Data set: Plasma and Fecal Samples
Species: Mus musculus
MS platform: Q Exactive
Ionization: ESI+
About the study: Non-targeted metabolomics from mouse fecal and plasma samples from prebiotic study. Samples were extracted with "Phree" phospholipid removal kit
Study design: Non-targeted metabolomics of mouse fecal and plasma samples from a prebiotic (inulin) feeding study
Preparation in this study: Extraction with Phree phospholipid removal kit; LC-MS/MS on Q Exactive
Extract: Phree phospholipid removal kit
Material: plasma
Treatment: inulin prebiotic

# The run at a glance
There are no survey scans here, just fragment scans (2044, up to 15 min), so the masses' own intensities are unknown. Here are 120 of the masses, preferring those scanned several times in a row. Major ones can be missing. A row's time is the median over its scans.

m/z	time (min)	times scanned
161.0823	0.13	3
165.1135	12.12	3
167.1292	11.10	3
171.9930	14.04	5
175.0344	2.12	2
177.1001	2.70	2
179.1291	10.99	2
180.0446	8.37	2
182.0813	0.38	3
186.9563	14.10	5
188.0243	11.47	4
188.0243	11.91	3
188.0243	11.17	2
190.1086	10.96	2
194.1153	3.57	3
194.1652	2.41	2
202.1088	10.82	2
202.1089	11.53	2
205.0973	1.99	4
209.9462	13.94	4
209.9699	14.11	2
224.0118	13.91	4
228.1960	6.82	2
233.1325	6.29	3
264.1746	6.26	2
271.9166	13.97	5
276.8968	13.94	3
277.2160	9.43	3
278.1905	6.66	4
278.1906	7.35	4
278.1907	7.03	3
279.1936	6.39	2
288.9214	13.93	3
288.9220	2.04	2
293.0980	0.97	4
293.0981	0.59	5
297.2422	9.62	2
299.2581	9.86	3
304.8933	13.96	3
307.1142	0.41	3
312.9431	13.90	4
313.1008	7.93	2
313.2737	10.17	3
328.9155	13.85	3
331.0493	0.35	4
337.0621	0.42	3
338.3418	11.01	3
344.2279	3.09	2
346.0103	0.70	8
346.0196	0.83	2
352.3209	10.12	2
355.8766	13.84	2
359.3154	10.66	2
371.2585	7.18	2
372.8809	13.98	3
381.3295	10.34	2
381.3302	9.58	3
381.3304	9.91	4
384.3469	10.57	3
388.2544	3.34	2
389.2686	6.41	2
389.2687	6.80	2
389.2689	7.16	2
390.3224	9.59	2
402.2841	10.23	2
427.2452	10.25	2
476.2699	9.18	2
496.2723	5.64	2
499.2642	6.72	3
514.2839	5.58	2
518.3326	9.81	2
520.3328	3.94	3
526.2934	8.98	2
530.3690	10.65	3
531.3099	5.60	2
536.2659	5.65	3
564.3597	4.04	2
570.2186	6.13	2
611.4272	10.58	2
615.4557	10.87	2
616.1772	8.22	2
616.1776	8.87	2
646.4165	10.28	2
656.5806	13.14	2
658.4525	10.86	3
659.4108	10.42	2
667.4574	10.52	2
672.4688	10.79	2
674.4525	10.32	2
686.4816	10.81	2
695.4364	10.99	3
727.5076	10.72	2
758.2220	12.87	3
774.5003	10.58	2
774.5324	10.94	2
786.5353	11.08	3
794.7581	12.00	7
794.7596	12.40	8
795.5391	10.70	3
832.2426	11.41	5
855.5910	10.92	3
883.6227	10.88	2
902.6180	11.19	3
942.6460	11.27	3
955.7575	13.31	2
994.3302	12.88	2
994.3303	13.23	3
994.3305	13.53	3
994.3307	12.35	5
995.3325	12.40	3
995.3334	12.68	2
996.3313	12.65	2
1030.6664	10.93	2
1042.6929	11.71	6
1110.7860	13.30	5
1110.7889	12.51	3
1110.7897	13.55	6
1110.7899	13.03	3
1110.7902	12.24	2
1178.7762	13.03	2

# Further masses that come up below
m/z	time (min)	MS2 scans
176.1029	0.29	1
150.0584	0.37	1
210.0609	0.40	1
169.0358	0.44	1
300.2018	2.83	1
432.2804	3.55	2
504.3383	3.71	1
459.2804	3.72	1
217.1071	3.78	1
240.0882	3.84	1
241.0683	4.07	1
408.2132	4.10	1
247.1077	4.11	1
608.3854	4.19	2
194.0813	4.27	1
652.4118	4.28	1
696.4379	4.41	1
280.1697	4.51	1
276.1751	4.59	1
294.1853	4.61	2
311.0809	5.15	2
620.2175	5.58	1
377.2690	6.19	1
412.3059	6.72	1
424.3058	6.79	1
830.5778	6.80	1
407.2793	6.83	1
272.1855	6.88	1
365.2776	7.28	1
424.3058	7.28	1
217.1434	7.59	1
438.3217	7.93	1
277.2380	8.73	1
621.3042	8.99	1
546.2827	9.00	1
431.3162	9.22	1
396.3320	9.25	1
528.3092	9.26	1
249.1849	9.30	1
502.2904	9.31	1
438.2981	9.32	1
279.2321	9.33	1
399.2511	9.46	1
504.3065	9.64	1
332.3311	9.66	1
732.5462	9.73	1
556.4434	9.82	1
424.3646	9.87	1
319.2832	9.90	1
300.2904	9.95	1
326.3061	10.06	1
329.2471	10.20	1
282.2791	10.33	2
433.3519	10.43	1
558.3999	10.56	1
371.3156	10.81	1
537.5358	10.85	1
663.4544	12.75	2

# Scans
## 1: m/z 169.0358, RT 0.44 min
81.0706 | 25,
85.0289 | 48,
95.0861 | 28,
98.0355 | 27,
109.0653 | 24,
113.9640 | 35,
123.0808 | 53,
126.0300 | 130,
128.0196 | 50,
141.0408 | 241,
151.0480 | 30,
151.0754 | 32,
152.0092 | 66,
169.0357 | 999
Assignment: [M+H]+ of C5H4N4O3, probably Uric acid, O=c1[nH]c(=O)c2[nH]c(O)nc2[nH]1. Estimated probability 0.80. Likely class: Imidazopyrimidines. This scan alone may not settle the call.
Candidates for C5H4N4O3 [M+H]+, with the chance of each: 0.80 Uric acid, O=c1[nH]c(=O)c2[nH]c(O)nc2[nH]1; 0.03 2,4-dihydro-1H-pyrazolo[4,3-d]pyrimidine-3,5,7-trione, O=c1[nH]c(=O)c2[nH][nH]c(=O)c2[nH]1; 0.17 something else
Peak assignments: 98.0355 C3H4N3O+ (loss of C2HNO2); 126.0300 C4H4N3O2+ (loss of HNCO); 141.0408 C4H5N4O2+ (loss of CO); 169.0357 precursor

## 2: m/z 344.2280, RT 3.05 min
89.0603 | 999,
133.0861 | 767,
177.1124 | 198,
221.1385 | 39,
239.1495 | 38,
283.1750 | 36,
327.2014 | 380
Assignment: [M+NH4]+ of C14H30O8: heptaethylene glycol, OCCOCCOCCOCCOCCOCCOCCO. Estimated probability 0.96. Likely class: Organooxygen compounds.
Candidates for C14H30O8 [M+NH4]+, with the chance of each: 0.96 heptaethylene glycol, OCCOCCOCCOCCOCCOCCOCCO; 0.04 something else
Peak assignments: 89.0603 C4H9O2+ (*CCOCCO); 133.0861 C6H13O3+ (*CCOCCOCCO); 177.1124 C8H17O4+ (*CCOCCOCCOCCO); 327.2014 C14H31O8+ (loss of NH3)

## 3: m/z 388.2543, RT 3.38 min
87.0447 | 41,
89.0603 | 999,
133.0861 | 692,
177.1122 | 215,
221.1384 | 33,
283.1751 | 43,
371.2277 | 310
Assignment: [M+NH4]+ of C16H34O9: Octaethylene glycol, OCCOCCOCCOCCOCCOCCOCCOCCO. Estimated probability 0.92. Likely class: Organooxygen compounds.
Candidates for C16H34O9 [M+NH4]+, with the chance of each: 0.92 Octaethylene glycol, OCCOCCOCCOCCOCCOCCOCCOCCO; 0.08 something else
Peak assignments: 87.0447 C4H7O2+; 89.0603 C4H9O2+ (*CCOCCO); 133.0861 C6H13O3+ (*CCOCCOCCO); 177.1122 C8H17O4+ (*CCOCCOCCOCCO); 283.1751 C12H27O7+ (*OCCOCCOCCOCCOCCOCCO); 371.2277 C16H35O9+ (loss of NH3)

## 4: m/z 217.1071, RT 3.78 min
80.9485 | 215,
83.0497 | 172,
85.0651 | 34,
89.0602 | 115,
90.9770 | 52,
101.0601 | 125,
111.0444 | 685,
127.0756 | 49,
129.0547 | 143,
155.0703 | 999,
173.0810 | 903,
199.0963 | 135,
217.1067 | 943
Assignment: Tentatively Lactone G (AA-DEG), O=C1CCCCC(=O)OCCOCCO1 (C10H16O5, [M+H]+). Estimated probability 0.62.
Candidates for C10H16O5 [M+H]+, with the chance of each: 0.62 Lactone G (AA-DEG), O=C1CCCCC(=O)OCCOCCO1; 0.38 something else
Peak assignments: 83.0497 C5H7O+ (loss of C5H10O4); 89.0602 C4H9O2+ (loss of C6H8O3); 101.0601 C5H9O2+ (loss of C5H8O3); 111.0444 C6H7O2+ (loss of C4H10O3); 127.0756 C7H11O2+ (loss of C3H6O3); 129.0547 C6H9O3+ (loss of C4H8O2); 155.0703 C8H11O3+ (loss of C2H6O2); 173.0810 C8H13O4+ (loss of C2H4O); 199.0963 C10H15O4+ (loss of H2O); 217.1067 precursor

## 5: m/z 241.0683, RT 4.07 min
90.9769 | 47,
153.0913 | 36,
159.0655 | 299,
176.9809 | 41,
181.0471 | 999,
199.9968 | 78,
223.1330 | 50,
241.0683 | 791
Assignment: [M+Na]+ of C9H14O6: triacetin, CC(=O)OCC(COC(C)=O)OC(C)=O. Estimated probability 0.92. Likely class: Glycerolipids.
Candidates for C9H14O6 [M+Na]+, with the chance of each: 0.92 triacetin, CC(=O)OCC(COC(C)=O)OC(C)=O; 0.08 something else
Peak assignments: 159.0655 C7H11O4+ (loss of C2H3NaO2); 181.0471 C7H10NaO4+ (loss of C2H4O2); 241.0683 precursor

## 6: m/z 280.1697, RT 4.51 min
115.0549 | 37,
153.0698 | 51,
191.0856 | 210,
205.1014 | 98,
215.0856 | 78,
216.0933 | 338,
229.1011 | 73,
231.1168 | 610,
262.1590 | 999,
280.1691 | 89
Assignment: C19H21NO, seen as [M+H]+. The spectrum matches E-10-Hydroxynortriptyline, C(CCNC)=C1c2ccccc2CC(O)c2ccccc21 (MSI level 2).
Peak assignments: 115.0549 C9H7+ (loss of C10H15NO); 153.0698 C12H9+ (loss of C7H13NO); 191.0856 C15H11+ (loss of C4H11NO); 205.1014 C16H13+ (loss of C3H9NO); 216.0933 C17H12+•; 231.1168 C18H15+; 262.1590 C19H20N+ (loss of H2O); 280.1691 precursor

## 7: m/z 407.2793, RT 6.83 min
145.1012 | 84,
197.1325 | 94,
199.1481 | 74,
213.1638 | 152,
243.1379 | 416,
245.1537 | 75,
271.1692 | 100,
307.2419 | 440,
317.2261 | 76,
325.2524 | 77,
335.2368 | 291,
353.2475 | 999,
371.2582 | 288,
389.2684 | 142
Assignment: Level 2: 3-alpha-7-beta-12-keto | C24H38O5 | [M+H]+ | CC(CCC(=O)O)C1CCC2C3C(O)CC4CC(O)CCC4(C)C3CC(=O)C12C. (Steroids and steroid derivatives).
Peak assignments: 145.1012 C11H13+; 197.1325 C15H17+; 199.1481 C15H19+; 213.1638 C16H21+ (loss of C8H18O5); 245.1537 C16H21O2+ (loss of C8H18O3); 307.2419 C23H31+; 317.2261 C24H29+; 325.2524 C23H33O+; 335.2368 C24H31O+; 353.2475 C24H33O2+ (loss of 3 H2O); 371.2582 C24H35O3+ (loss of 2 H2O); 389.2684 C24H37O4+ (loss of H2O)

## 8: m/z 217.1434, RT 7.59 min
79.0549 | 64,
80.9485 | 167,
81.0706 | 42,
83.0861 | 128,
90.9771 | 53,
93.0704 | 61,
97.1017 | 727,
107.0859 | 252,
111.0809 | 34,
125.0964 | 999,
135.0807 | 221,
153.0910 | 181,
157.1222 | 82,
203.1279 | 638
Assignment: [M+H]+ of C11H20O4, probably Dimethyl azelate, COC(=O)CCCCCCCC(=O)OC. Estimated probability 0.71. Likely class: Fatty Acyls.
Candidates for C11H20O4 [M+H]+, with the chance of each: 0.71 Dimethyl azelate, COC(=O)CCCCCCCC(=O)OC; 0.04 10-Methoxy-10-oxodecanoic acid, COC(=O)CCCCCCCCC(=O)O; 0.25 something else
Peak assignments: 79.0549 C6H7+; 81.0706 C6H9+ (loss of C5H12O4); 83.0861 C6H11+ (loss of C5H10O4); 93.0704 C7H9+; 97.1017 C7H13+ (loss of C4H8O4); 107.0859 C8H11+; 125.0964 C8H13O+ (loss of C3H8O3); 135.0807 C9H11O+; 153.0910 C9H13O2+; 157.1222 C9H17O2+ (*CCCCCCCC(=O)OC); 203.1279 C10H19O4+ (loss of CH2)

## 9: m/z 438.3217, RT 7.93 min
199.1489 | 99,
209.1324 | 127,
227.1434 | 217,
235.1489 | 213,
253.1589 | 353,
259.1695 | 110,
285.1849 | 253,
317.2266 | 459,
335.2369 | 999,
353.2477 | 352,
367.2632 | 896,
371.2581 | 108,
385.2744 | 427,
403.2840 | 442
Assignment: Tentatively COC(=O)CCC(C)C1CCC2C3C(=O)CC4CC(O)CCC4(C)C3CC(O)C12C (C25H40O5, [M+NH4]+). Estimated probability 0.65. Likely class: Steroids and steroid derivatives.
Candidates for C25H40O5 [M+NH4]+, with the chance of each: 0.65 COC(=O)CCC(C)C1CCC2C3C(=O)CC4CC(O)CCC4(C)C3CC(O)C12C; 0.35 something else
Peak assignments: 199.1489 C15H19+; 209.1324 C16H17+; 227.1434 C16H19O+; 235.1489 C18H19+; 335.2369 C24H31O+; 353.2477 C24H33O2+; 367.2632 C25H35O2+; 371.2581 C24H35O3+; 385.2744 C25H37O3+ (loss of 2 H2O + NH3); 403.2840 C25H39O4+ (loss of H2O + NH3)

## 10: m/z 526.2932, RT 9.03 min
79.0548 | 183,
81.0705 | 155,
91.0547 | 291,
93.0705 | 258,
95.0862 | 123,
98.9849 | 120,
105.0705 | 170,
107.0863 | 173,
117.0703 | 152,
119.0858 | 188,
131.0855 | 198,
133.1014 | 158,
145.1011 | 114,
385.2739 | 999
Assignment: Level 3: LPE 22:6 | C27H44NO7P | [M+H]+.
Peak assignments: 79.0548 C6H7+; 81.0705 C6H9+; 91.0547 C7H7+; 93.0705 C7H9+; 95.0862 C7H11+; 98.9849 H4O4P+; 105.0705 C8H9+; 107.0863 C8H11+; 117.0703 C9H9+; 119.0858 C9H11+; 131.0855 C10H11+; 133.1014 C10H13+; 145.1011 C11H13+; 385.2739 C25H37O3+ (loss of C2H8NO4P)

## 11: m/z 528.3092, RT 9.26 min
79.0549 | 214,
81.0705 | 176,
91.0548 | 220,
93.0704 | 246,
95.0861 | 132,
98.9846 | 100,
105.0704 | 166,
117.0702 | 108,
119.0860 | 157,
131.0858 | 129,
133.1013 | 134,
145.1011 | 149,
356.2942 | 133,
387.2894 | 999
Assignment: lysophosphatidylethanolamine; LPE 22:5; C27H46NO7P; [M+H]+.
Peak assignments: 79.0549 C6H7+; 81.0705 C6H9+; 91.0548 C7H7+; 93.0704 C7H9+; 95.0861 C7H11+; 98.9846 H4O4P+; 105.0704 C8H9+; 117.0702 C9H9+; 119.0860 C9H11+; 131.0858 C10H11+; 133.1013 C10H13+; 145.1011 C11H13+; 356.2942 C24H38NO+ (loss of C3H9O6P); 387.2894 C25H39O3+ (loss of C2H8NO4P)

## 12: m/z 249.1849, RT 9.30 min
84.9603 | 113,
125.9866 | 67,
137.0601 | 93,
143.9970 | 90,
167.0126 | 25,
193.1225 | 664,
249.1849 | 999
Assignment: [M+H]+ of C16H24O2, probably 3',5'-Bis(tert-butyl)-4'-hydroxyacetophenone, CC(=O)c1cc(C(C)(C)C)c(O)c(C(C)(C)C)c1. Estimated probability 0.79.
Candidates for C16H24O2 [M+H]+, with the chance of each: 0.79 3',5'-Bis(tert-butyl)-4'-hydroxyacetophenone, CC(=O)c1cc(C(C)(C)C)c(O)c(C(C)(C)C)c1; 0.05 1-(3,5-dibutyl-4-hydroxyphenyl)ethanone, CCCCc1cc(C(C)=O)cc(CCCC)c1O; 0.16 something else
Peak assignments: 137.0601 C8H9O2+ (loss of C8H16); 193.1225 C12H17O2+ (*c1cc(C(C)=O)cc(C(C)(C)C)c1O); 249.1849 precursor

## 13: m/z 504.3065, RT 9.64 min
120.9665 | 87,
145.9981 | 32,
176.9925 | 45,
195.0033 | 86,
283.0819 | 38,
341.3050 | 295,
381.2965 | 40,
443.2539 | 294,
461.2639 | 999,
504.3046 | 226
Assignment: C23H48NO7P, seen as [M+Na]+: LPE 18:0. Belongs to lysophosphatidylethanolamine.
Peak assignments: 145.9981 C2H6NNaO3P+; 176.9925 C3H7NaO5P+; 195.0033 C3H9NaO6P+; 341.3050 C21H41O3+ (loss of C2H7NNaO4P); 443.2539 C21H41NaO6P+ (loss of C2H7NO); 461.2639 C21H43NaO7P+ (loss of C2H5N); 504.3046 precursor

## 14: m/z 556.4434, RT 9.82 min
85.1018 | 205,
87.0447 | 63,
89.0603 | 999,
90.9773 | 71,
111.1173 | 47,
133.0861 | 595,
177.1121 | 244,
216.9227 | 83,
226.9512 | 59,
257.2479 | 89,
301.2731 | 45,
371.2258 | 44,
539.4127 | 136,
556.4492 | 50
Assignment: Tentatively Octaethylene glycol monododecyl ether, CCCCCCCCCCCCOCCOCCOCCOCCOCCOCCOCCOCCO or a related isomer (C28H58O9, [M+NH4]+). Estimated probability 0.57. Likely class: Organooxygen compounds.
Peak assignments: 85.1018 C6H13+; 87.0447 C4H7O2+; 89.0603 C4H9O2+; 111.1173 C8H15+; 133.0861 C6H13O3+; 177.1121 C8H17O4+; 257.2479 C16H33O2+; 301.2731 C18H37O3+; 556.4492 precursor

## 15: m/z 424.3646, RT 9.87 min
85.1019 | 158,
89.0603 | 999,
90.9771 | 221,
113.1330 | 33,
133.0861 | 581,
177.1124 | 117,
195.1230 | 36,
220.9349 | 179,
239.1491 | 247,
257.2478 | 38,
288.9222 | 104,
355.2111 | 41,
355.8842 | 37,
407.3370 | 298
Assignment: [M+NH4]+ of C22H46O6; probably Laureth-5, CCCCCCCCCCCCOCCOCCOCCOCCOCCO or a near isomer. Estimated probability 0.79. Likely class: Organooxygen compounds.
Peak assignments: 85.1019 C6H13+; 239.1491 C10H23O6+ (loss of C12H27N); 407.3370 C22H47O6+ (loss of NH3)

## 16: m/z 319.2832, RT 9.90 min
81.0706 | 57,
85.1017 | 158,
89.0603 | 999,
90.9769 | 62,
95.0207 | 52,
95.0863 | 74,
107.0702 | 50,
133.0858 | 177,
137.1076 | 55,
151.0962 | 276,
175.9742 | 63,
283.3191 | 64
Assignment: [M+H]+ of C18H38O4; probably Triethylene Glycol Monododecyl Ether, CCCCCCCCCCCCOCCOCCOCCO or a near isomer. Estimated probability 0.79. Likely class: Organooxygen compounds.
Peak assignments: 81.0706 C6H9+; 85.1017 C6H13+; 95.0863 C7H11+; 107.0702 C4H11O3+; 151.0962 C6H15O4+ (loss of C12H24)

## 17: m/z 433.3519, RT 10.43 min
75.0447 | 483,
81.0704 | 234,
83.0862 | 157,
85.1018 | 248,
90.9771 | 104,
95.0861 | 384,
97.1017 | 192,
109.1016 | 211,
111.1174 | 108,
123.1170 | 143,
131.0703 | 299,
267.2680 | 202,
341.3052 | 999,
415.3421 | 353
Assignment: Tentatively 3-(2,3-Dihydroxypropoxy)-2-hydroxypropyl stearate, CCCCCCCCCCCCCCCCCC(=O)OCC(O)COCC(O)CO or a related isomer (C24H48O6, [M+H]+). Estimated probability 0.53. Likely class: Glycerolipids.
Peak assignments: 75.0447 C3H7O2+; 81.0704 C6H9+; 83.0862 C6H11+; 85.1018 C6H13+; 95.0861 C7H11+; 97.1017 C7H13+; 109.1016 C8H13+; 111.1174 C8H15+; 123.1170 C9H15+; 131.0703 C6H11O3+; 267.2680 C18H35O+ (loss of C6H14O5); 341.3052 C21H41O3+ (loss of C3H8O3); 415.3421 C24H47O5+ (loss of H2O)

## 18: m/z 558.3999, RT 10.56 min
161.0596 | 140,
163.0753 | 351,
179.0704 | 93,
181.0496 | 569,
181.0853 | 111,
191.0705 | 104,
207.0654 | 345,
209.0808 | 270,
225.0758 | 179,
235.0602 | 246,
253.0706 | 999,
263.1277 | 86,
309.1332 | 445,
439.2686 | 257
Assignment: Tentatively tetrapentyl cyclohexane-1,2,4,5-tetracarboxylate, CCCCCOC(=O)C1CC(C(=O)OCCCCC)C(C(=O)OCCCCC)CC1C(=O)OCCCCC or a related isomer (C30H52O8, [M+NH4]+). Estimated probability 0.51. Likely class: Carboxylic acids and derivatives.
Peak assignments: 161.0596 C10H9O2+; 163.0753 C10H11O2+; 179.0704 C10H11O3+; 181.0496 C9H9O4+; 181.0853 C10H13O3+; 191.0705 C11H11O3+; 207.0654 C11H11O4+; 209.0808 C11H13O4+; 225.0758 C11H13O5+; 235.0602 C12H11O5+; 253.0706 C12H13O6+; 263.1277 C15H19O4+

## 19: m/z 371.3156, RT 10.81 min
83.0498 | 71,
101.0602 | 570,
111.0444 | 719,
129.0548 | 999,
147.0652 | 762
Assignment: Putatively Di(2-ethylhexyl) adipate (C22H42O4, [M+H]+): CCCCC(CC)COC(=O)CCCCC(=O)OCC(CC)CCCC. Belongs to Fatty Acyls.
Peak assignments: 83.0498 C5H7O+; 101.0602 C5H9O2+; 111.0444 C6H7O2+; 129.0548 C6H9O3+; 147.0652 C6H11O4+

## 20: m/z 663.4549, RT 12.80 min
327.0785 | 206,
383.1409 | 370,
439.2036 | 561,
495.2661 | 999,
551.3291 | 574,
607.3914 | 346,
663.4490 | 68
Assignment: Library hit: Tris(2,4-di-tert-butylphenyl)phosphate; C42H63O4P; [M+H]+; CC(C)(C)c1ccc(OP(=O)(Oc2ccc(C(C)(C)C)cc2C(C)(C)C)Oc2ccc(C(C)(C)C)cc2C(C)(C)C)c(C(C)(C)C)c1. (Organic phosphoric acids and derivatives).
Peak assignments: 383.1409 C22H24O4P+; 439.2036 C26H32O4P+; 495.2661 C30H40O4P+ (loss of C12H24); 551.3291 C34H48O4P+ (loss of C8H16); 607.3914 C38H56O4P+ (loss of C4H8); 663.4490 precursor

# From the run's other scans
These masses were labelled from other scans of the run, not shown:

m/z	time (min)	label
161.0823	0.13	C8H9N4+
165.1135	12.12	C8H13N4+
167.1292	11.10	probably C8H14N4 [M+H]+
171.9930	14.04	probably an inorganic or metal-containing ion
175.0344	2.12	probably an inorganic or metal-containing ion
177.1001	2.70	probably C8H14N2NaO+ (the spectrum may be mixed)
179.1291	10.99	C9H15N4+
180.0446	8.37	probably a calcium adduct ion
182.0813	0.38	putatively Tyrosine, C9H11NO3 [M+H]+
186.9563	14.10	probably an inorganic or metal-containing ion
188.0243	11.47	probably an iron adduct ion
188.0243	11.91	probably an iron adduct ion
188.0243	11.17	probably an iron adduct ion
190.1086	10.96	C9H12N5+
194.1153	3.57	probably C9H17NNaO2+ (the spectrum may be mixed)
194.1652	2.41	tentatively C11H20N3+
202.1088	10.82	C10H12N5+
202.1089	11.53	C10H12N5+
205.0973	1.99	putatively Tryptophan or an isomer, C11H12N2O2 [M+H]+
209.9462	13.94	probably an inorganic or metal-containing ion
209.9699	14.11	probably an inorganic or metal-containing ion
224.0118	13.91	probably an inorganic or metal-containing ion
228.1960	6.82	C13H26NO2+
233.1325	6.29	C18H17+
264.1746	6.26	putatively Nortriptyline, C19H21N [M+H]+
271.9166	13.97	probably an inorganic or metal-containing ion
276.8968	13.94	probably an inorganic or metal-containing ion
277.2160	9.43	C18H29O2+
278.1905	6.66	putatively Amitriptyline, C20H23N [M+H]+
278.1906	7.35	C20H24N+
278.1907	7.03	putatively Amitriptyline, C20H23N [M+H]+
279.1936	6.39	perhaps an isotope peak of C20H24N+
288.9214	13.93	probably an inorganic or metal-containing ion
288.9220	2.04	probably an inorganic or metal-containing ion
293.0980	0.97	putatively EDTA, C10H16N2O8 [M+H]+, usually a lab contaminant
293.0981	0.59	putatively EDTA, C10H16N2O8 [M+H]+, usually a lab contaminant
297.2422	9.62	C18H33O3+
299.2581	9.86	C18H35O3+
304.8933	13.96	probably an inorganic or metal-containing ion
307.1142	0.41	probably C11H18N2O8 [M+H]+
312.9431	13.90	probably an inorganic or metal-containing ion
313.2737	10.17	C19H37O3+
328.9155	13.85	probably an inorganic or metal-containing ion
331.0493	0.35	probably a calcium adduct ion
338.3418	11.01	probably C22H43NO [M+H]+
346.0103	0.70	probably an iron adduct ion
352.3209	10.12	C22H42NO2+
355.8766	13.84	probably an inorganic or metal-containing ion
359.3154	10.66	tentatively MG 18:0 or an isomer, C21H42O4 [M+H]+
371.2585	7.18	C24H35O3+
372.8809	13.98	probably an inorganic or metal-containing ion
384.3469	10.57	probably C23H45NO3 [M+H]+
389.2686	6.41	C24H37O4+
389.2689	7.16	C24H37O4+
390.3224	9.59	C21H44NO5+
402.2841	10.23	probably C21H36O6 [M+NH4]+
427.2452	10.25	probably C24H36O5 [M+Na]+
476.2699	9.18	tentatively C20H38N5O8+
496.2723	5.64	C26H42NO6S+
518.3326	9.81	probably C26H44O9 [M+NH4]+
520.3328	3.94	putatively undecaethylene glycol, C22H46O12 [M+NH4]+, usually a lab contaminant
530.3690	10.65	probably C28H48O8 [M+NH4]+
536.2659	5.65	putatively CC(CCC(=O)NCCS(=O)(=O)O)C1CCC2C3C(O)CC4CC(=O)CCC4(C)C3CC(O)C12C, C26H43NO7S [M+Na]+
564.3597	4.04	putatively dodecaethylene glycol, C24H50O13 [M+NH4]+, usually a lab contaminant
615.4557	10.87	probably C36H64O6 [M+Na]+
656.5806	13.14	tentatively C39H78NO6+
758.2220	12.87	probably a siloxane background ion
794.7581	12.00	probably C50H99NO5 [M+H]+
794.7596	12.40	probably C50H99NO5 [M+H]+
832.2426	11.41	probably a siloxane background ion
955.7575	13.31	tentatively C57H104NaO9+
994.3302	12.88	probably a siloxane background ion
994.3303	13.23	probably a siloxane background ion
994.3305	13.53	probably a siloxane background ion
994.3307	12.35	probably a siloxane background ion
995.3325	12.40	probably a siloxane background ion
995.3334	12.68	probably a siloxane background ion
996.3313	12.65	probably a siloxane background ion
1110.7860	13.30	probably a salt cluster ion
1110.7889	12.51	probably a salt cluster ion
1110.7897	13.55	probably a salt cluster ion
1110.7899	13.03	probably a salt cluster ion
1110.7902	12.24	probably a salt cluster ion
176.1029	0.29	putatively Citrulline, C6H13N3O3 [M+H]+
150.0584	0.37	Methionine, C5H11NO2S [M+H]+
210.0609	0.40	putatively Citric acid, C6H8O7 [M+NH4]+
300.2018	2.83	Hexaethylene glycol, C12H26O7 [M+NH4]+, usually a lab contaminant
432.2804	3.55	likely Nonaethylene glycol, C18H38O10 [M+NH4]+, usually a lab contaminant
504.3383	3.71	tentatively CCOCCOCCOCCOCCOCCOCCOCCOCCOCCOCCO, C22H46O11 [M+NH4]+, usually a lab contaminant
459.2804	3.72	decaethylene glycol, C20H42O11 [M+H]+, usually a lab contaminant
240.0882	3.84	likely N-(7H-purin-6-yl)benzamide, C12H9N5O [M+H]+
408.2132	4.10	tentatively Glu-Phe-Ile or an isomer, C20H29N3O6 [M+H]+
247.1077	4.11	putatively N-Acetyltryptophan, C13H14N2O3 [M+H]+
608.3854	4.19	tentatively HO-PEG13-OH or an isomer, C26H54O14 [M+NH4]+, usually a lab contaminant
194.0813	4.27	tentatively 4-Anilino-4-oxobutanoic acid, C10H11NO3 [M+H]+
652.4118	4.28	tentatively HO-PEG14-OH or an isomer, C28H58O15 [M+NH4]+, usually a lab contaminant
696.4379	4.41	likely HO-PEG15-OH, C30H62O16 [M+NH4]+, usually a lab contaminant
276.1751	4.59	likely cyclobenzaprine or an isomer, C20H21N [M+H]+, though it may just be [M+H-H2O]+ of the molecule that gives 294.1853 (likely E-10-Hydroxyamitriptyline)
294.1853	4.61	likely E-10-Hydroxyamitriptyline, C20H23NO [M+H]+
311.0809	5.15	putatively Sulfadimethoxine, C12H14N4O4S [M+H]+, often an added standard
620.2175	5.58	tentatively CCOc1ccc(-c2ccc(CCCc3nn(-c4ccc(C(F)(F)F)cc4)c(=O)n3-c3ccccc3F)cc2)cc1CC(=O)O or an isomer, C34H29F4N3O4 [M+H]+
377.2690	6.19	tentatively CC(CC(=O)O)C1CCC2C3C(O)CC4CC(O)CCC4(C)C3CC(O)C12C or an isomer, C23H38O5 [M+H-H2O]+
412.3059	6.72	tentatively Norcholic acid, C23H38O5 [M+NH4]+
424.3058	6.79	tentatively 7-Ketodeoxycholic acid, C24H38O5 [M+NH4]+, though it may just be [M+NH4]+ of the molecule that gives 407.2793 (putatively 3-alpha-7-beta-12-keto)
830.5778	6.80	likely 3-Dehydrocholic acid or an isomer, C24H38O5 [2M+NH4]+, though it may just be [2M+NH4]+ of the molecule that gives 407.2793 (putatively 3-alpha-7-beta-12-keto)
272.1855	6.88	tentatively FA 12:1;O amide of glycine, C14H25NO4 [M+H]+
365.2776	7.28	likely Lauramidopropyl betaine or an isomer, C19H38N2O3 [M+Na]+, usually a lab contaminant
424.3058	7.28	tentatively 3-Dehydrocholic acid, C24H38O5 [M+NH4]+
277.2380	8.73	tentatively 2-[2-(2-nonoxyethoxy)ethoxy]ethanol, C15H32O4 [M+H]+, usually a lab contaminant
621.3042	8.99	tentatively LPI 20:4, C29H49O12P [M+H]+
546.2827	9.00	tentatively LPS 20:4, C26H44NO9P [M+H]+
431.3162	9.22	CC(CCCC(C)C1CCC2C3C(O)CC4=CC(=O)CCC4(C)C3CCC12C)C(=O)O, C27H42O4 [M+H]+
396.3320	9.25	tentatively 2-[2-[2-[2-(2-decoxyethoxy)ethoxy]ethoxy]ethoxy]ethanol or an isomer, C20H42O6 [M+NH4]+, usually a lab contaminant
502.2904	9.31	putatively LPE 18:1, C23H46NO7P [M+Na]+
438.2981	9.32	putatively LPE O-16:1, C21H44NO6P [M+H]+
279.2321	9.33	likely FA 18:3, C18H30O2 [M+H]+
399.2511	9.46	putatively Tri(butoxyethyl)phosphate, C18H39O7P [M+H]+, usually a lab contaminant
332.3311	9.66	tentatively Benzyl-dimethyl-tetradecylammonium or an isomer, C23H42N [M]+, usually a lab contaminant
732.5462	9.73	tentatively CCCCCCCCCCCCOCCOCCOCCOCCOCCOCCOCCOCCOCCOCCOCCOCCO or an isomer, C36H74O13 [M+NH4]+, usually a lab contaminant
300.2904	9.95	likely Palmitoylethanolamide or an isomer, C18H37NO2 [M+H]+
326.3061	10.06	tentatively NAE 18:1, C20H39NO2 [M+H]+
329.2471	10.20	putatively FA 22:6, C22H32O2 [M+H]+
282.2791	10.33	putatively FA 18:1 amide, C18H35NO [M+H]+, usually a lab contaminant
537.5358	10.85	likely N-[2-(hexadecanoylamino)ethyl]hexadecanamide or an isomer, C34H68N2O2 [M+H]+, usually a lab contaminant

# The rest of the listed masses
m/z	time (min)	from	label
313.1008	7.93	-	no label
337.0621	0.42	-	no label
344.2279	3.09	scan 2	heptaethylene glycol, C14H30O8 [M+NH4]+, usually a lab contaminant
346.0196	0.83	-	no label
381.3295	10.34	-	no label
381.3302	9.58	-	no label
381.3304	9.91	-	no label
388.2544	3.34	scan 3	Octaethylene glycol, C16H34O9 [M+NH4]+, usually a lab contaminant
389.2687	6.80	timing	probably [M+H-H2O]+ of the molecule that gives 407.2793 (putatively 3-alpha-7-beta-12-keto)
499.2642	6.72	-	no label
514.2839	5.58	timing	probably [M+H]+ of the molecule that gives 536.2659 (C26H43NO7S)
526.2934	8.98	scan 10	LPE 22:6, C27H44NO7P [M+H]+
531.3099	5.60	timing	probably [M+NH4]+ of the molecule that gives 536.2659 (C26H43NO7S)
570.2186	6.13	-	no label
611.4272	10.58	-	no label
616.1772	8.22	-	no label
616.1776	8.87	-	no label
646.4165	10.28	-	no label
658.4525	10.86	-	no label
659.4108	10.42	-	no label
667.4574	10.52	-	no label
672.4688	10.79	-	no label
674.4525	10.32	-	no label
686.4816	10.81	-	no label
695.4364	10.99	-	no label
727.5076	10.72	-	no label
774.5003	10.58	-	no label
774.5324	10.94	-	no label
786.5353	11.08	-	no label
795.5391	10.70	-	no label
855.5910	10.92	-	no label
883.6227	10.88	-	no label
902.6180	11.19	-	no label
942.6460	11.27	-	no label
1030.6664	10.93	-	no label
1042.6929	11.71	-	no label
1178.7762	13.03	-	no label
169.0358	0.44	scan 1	likely Uric acid, C5H4N4O3 [M+H]+
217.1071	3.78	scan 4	tentatively Lactone G (AA-DEG), C10H16O5 [M+H]+, usually a lab contaminant
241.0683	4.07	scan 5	triacetin, C9H14O6 [M+Na]+
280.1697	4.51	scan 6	putatively E-10-Hydroxynortriptyline, C19H21NO [M+H]+
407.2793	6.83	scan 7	putatively 3-alpha-7-beta-12-keto, C24H38O5 [M+H]+
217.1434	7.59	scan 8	likely Dimethyl azelate, C11H20O4 [M+H]+
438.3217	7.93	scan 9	tentatively COC(=O)CCC(C)C1CCC2C3C(=O)CC4CC(O)CCC4(C)C3CC(O)C12C, C25H40O5 [M+NH4]+
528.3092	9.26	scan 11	LPE 22:5, C27H46NO7P [M+H]+
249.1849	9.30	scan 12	likely 3',5'-Bis(tert-butyl)-4'-hydroxyacetophenone, C16H24O2 [M+H]+, usually a lab contaminant
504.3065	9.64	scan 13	putatively LPE 18:0, C23H48NO7P [M+Na]+
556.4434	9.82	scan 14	tentatively Octaethylene glycol monododecyl ether or an isomer, C28H58O9 [M+NH4]+, usually a lab contaminant
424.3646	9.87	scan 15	likely Laureth-5 or an isomer, C22H46O6 [M+NH4]+, usually a lab contaminant
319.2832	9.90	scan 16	likely Triethylene Glycol Monododecyl Ether or an isomer, C18H38O4 [M+H]+, usually a lab contaminant
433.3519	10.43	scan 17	tentatively 3-(2,3-Dihydroxypropoxy)-2-hydroxypropyl stearate or an isomer, C24H48O6 [M+H]+, usually a lab contaminant
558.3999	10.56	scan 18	tentatively tetrapentyl cyclohexane-1,2,4,5-tetracarboxylate or an isomer, C30H52O8 [M+NH4]+, usually a lab contaminant
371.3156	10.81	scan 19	putatively Di(2-ethylhexyl) adipate, C22H42O4 [M+H]+, usually a lab contaminant
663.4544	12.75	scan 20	putatively Tris(2,4-di-tert-butylphenyl)phosphate, C42H63O4P [M+H]+, usually a lab contaminant

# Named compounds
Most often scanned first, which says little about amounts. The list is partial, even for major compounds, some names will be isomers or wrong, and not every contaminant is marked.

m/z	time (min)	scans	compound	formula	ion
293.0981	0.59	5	putatively EDTA, usually a lab contaminant	C10H16N2O8	[M+H]+
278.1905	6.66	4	putatively Amitriptyline	C20H23N	[M+H]+
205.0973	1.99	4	putatively Tryptophan or an isomer	C11H12N2O2	[M+H]+
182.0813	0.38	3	putatively Tyrosine	C9H11NO3	[M+H]+
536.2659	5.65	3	putatively CC(CCC(=O)NCCS(=O)(=O)O)C1CCC2C3C(O)CC4CC(=O)CCC4(C)C3CC(O)C12C	C26H43NO7S	[M+Na]+
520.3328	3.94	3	putatively undecaethylene glycol, usually a lab contaminant	C22H46O12	[M+NH4]+
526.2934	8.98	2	LPE 22:6	C27H44NO7P	[M+H]+
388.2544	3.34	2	Octaethylene glycol, usually a lab contaminant	C16H34O9	[M+NH4]+
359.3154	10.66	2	tentatively MG 18:0 or an isomer	C21H42O4	[M+H]+
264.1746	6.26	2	putatively Nortriptyline	C19H21N	[M+H]+
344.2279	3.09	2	heptaethylene glycol, usually a lab contaminant	C14H30O8	[M+NH4]+
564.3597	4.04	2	putatively dodecaethylene glycol, usually a lab contaminant	C24H50O13	[M+NH4]+
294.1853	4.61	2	likely E-10-Hydroxyamitriptyline	C20H23NO	[M+H]+
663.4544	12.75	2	putatively Tris(2,4-di-tert-butylphenyl)phosphate, usually a lab contaminant	C42H63O4P	[M+H]+
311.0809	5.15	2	putatively Sulfadimethoxine, often an added standard	C12H14N4O4S	[M+H]+
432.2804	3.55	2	likely Nonaethylene glycol, usually a lab contaminant	C18H38O10	[M+NH4]+
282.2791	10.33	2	putatively FA 18:1 amide, usually a lab contaminant	C18H35NO	[M+H]+
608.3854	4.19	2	tentatively HO-PEG13-OH or an isomer, usually a lab contaminant	C26H54O14	[M+NH4]+
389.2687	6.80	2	putatively 3-alpha-7-beta-12-keto	C24H38O5	probably [M+H-H2O]+
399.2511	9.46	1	putatively Tri(butoxyethyl)phosphate, usually a lab contaminant	C18H39O7P	[M+H]+
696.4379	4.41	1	likely HO-PEG15-OH, usually a lab contaminant	C30H62O16	[M+NH4]+
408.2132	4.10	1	tentatively Glu-Phe-Ile or an isomer	C20H29N3O6	[M+H]+
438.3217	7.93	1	tentatively COC(=O)CCC(C)C1CCC2C3C(=O)CC4CC(O)CCC4(C)C3CC(O)C12C	C25H40O5	[M+NH4]+
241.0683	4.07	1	triacetin	C9H14O6	[M+Na]+
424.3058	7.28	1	tentatively 3-Dehydrocholic acid	C24H38O5	[M+NH4]+
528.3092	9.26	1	LPE 22:5	C27H46NO7P	[M+H]+
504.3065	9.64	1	putatively LPE 18:0	C23H48NO7P	[M+Na]+
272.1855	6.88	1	tentatively FA 12:1;O amide of glycine	C14H25NO4	[M+H]+
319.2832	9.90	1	likely Triethylene Glycol Monododecyl Ether or an isomer, usually a lab contaminant	C18H38O4	[M+H]+
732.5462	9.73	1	tentatively CCCCCCCCCCCCOCCOCCOCCOCCOCCOCCOCCOCCOCCOCCOCCOCCO or an isomer, usually a lab contaminant	C36H74O13	[M+NH4]+
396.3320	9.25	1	tentatively 2-[2-[2-[2-(2-decoxyethoxy)ethoxy]ethoxy]ethoxy]ethanol or an isomer, usually a lab contaminant	C20H42O6	[M+NH4]+
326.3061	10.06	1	tentatively NAE 18:1	C20H39NO2	[M+H]+
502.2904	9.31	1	putatively LPE 18:1	C23H46NO7P	[M+Na]+
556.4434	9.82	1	tentatively Octaethylene glycol monododecyl ether or an isomer, usually a lab contaminant	C28H58O9	[M+NH4]+
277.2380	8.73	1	tentatively 2-[2-(2-nonoxyethoxy)ethoxy]ethanol, usually a lab contaminant	C15H32O4	[M+H]+
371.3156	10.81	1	putatively Di(2-ethylhexyl) adipate, usually a lab contaminant	C22H42O4	[M+H]+
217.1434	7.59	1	likely Dimethyl azelate	C11H20O4	[M+H]+
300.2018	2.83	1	Hexaethylene glycol, usually a lab contaminant	C12H26O7	[M+NH4]+
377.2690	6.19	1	tentatively CC(CC(=O)O)C1CCC2C3C(O)CC4CC(O)CCC4(C)C3CC(O)C12C or an isomer	C23H38O5	[M+H-H2O]+
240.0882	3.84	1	likely N-(7H-purin-6-yl)benzamide	C12H9N5O	[M+H]+
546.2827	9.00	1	tentatively LPS 20:4	C26H44NO9P	[M+H]+
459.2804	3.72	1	decaethylene glycol, usually a lab contaminant	C20H42O11	[M+H]+
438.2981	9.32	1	putatively LPE O-16:1	C21H44NO6P	[M+H]+
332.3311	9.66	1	tentatively Benzyl-dimethyl-tetradecylammonium or an isomer, usually a lab contaminant	C23H42N	[M]+
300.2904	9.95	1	likely Palmitoylethanolamide or an isomer	C18H37NO2	[M+H]+
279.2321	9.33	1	likely FA 18:3	C18H30O2	[M+H]+
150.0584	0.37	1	Methionine	C5H11NO2S	[M+H]+
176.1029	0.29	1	putatively Citrulline	C6H13N3O3	[M+H]+
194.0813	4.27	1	tentatively 4-Anilino-4-oxobutanoic acid	C10H11NO3	[M+H]+
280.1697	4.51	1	putatively E-10-Hydroxynortriptyline	C19H21NO	[M+H]+
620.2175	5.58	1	tentatively CCOc1ccc(-c2ccc(CCCc3nn(-c4ccc(C(F)(F)F)cc4)c(=O)n3-c3ccccc3F)cc2)cc1CC(=O)O or an isomer	C34H29F4N3O4	[M+H]+
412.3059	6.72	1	tentatively Norcholic acid	C23H38O5	[M+NH4]+
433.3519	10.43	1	tentatively 3-(2,3-Dihydroxypropoxy)-2-hydroxypropyl stearate or an isomer, usually a lab contaminant	C24H48O6	[M+H]+
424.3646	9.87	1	likely Laureth-5 or an isomer, usually a lab contaminant	C22H46O6	[M+NH4]+
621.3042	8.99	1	tentatively LPI 20:4	C29H49O12P	[M+H]+
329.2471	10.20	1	putatively FA 22:6	C22H32O2	[M+H]+
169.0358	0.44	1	likely Uric acid	C5H4N4O3	[M+H]+
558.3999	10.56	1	tentatively tetrapentyl cyclohexane-1,2,4,5-tetracarboxylate or an isomer, usually a lab contaminant	C30H52O8	[M+NH4]+
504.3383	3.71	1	tentatively CCOCCOCCOCCOCCOCCOCCOCCOCCOCCOCCO, usually a lab contaminant	C22H46O11	[M+NH4]+
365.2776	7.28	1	likely Lauramidopropyl betaine or an isomer, usually a lab contaminant	C19H38N2O3	[M+Na]+
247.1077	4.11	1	putatively N-Acetyltryptophan	C13H14N2O3	[M+H]+
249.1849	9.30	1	likely 3',5'-Bis(tert-butyl)-4'-hydroxyacetophenone, usually a lab contaminant	C16H24O2	[M+H]+
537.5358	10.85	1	likely N-[2-(hexadecanoylamino)ethyl]hexadecanamide or an isomer, usually a lab contaminant	C34H68N2O2	[M+H]+
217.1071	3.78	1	tentatively Lactone G (AA-DEG), usually a lab contaminant	C10H16O5	[M+H]+
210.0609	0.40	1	putatively Citric acid	C6H8O7	[M+NH4]+
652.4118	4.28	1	tentatively HO-PEG14-OH or an isomer, usually a lab contaminant	C28H58O15	[M+NH4]+
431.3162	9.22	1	CC(CCCC(C)C1CCC2C3C(O)CC4=CC(=O)CCC4(C)C3CCC12C)C(=O)O	C27H42O4	[M+H]+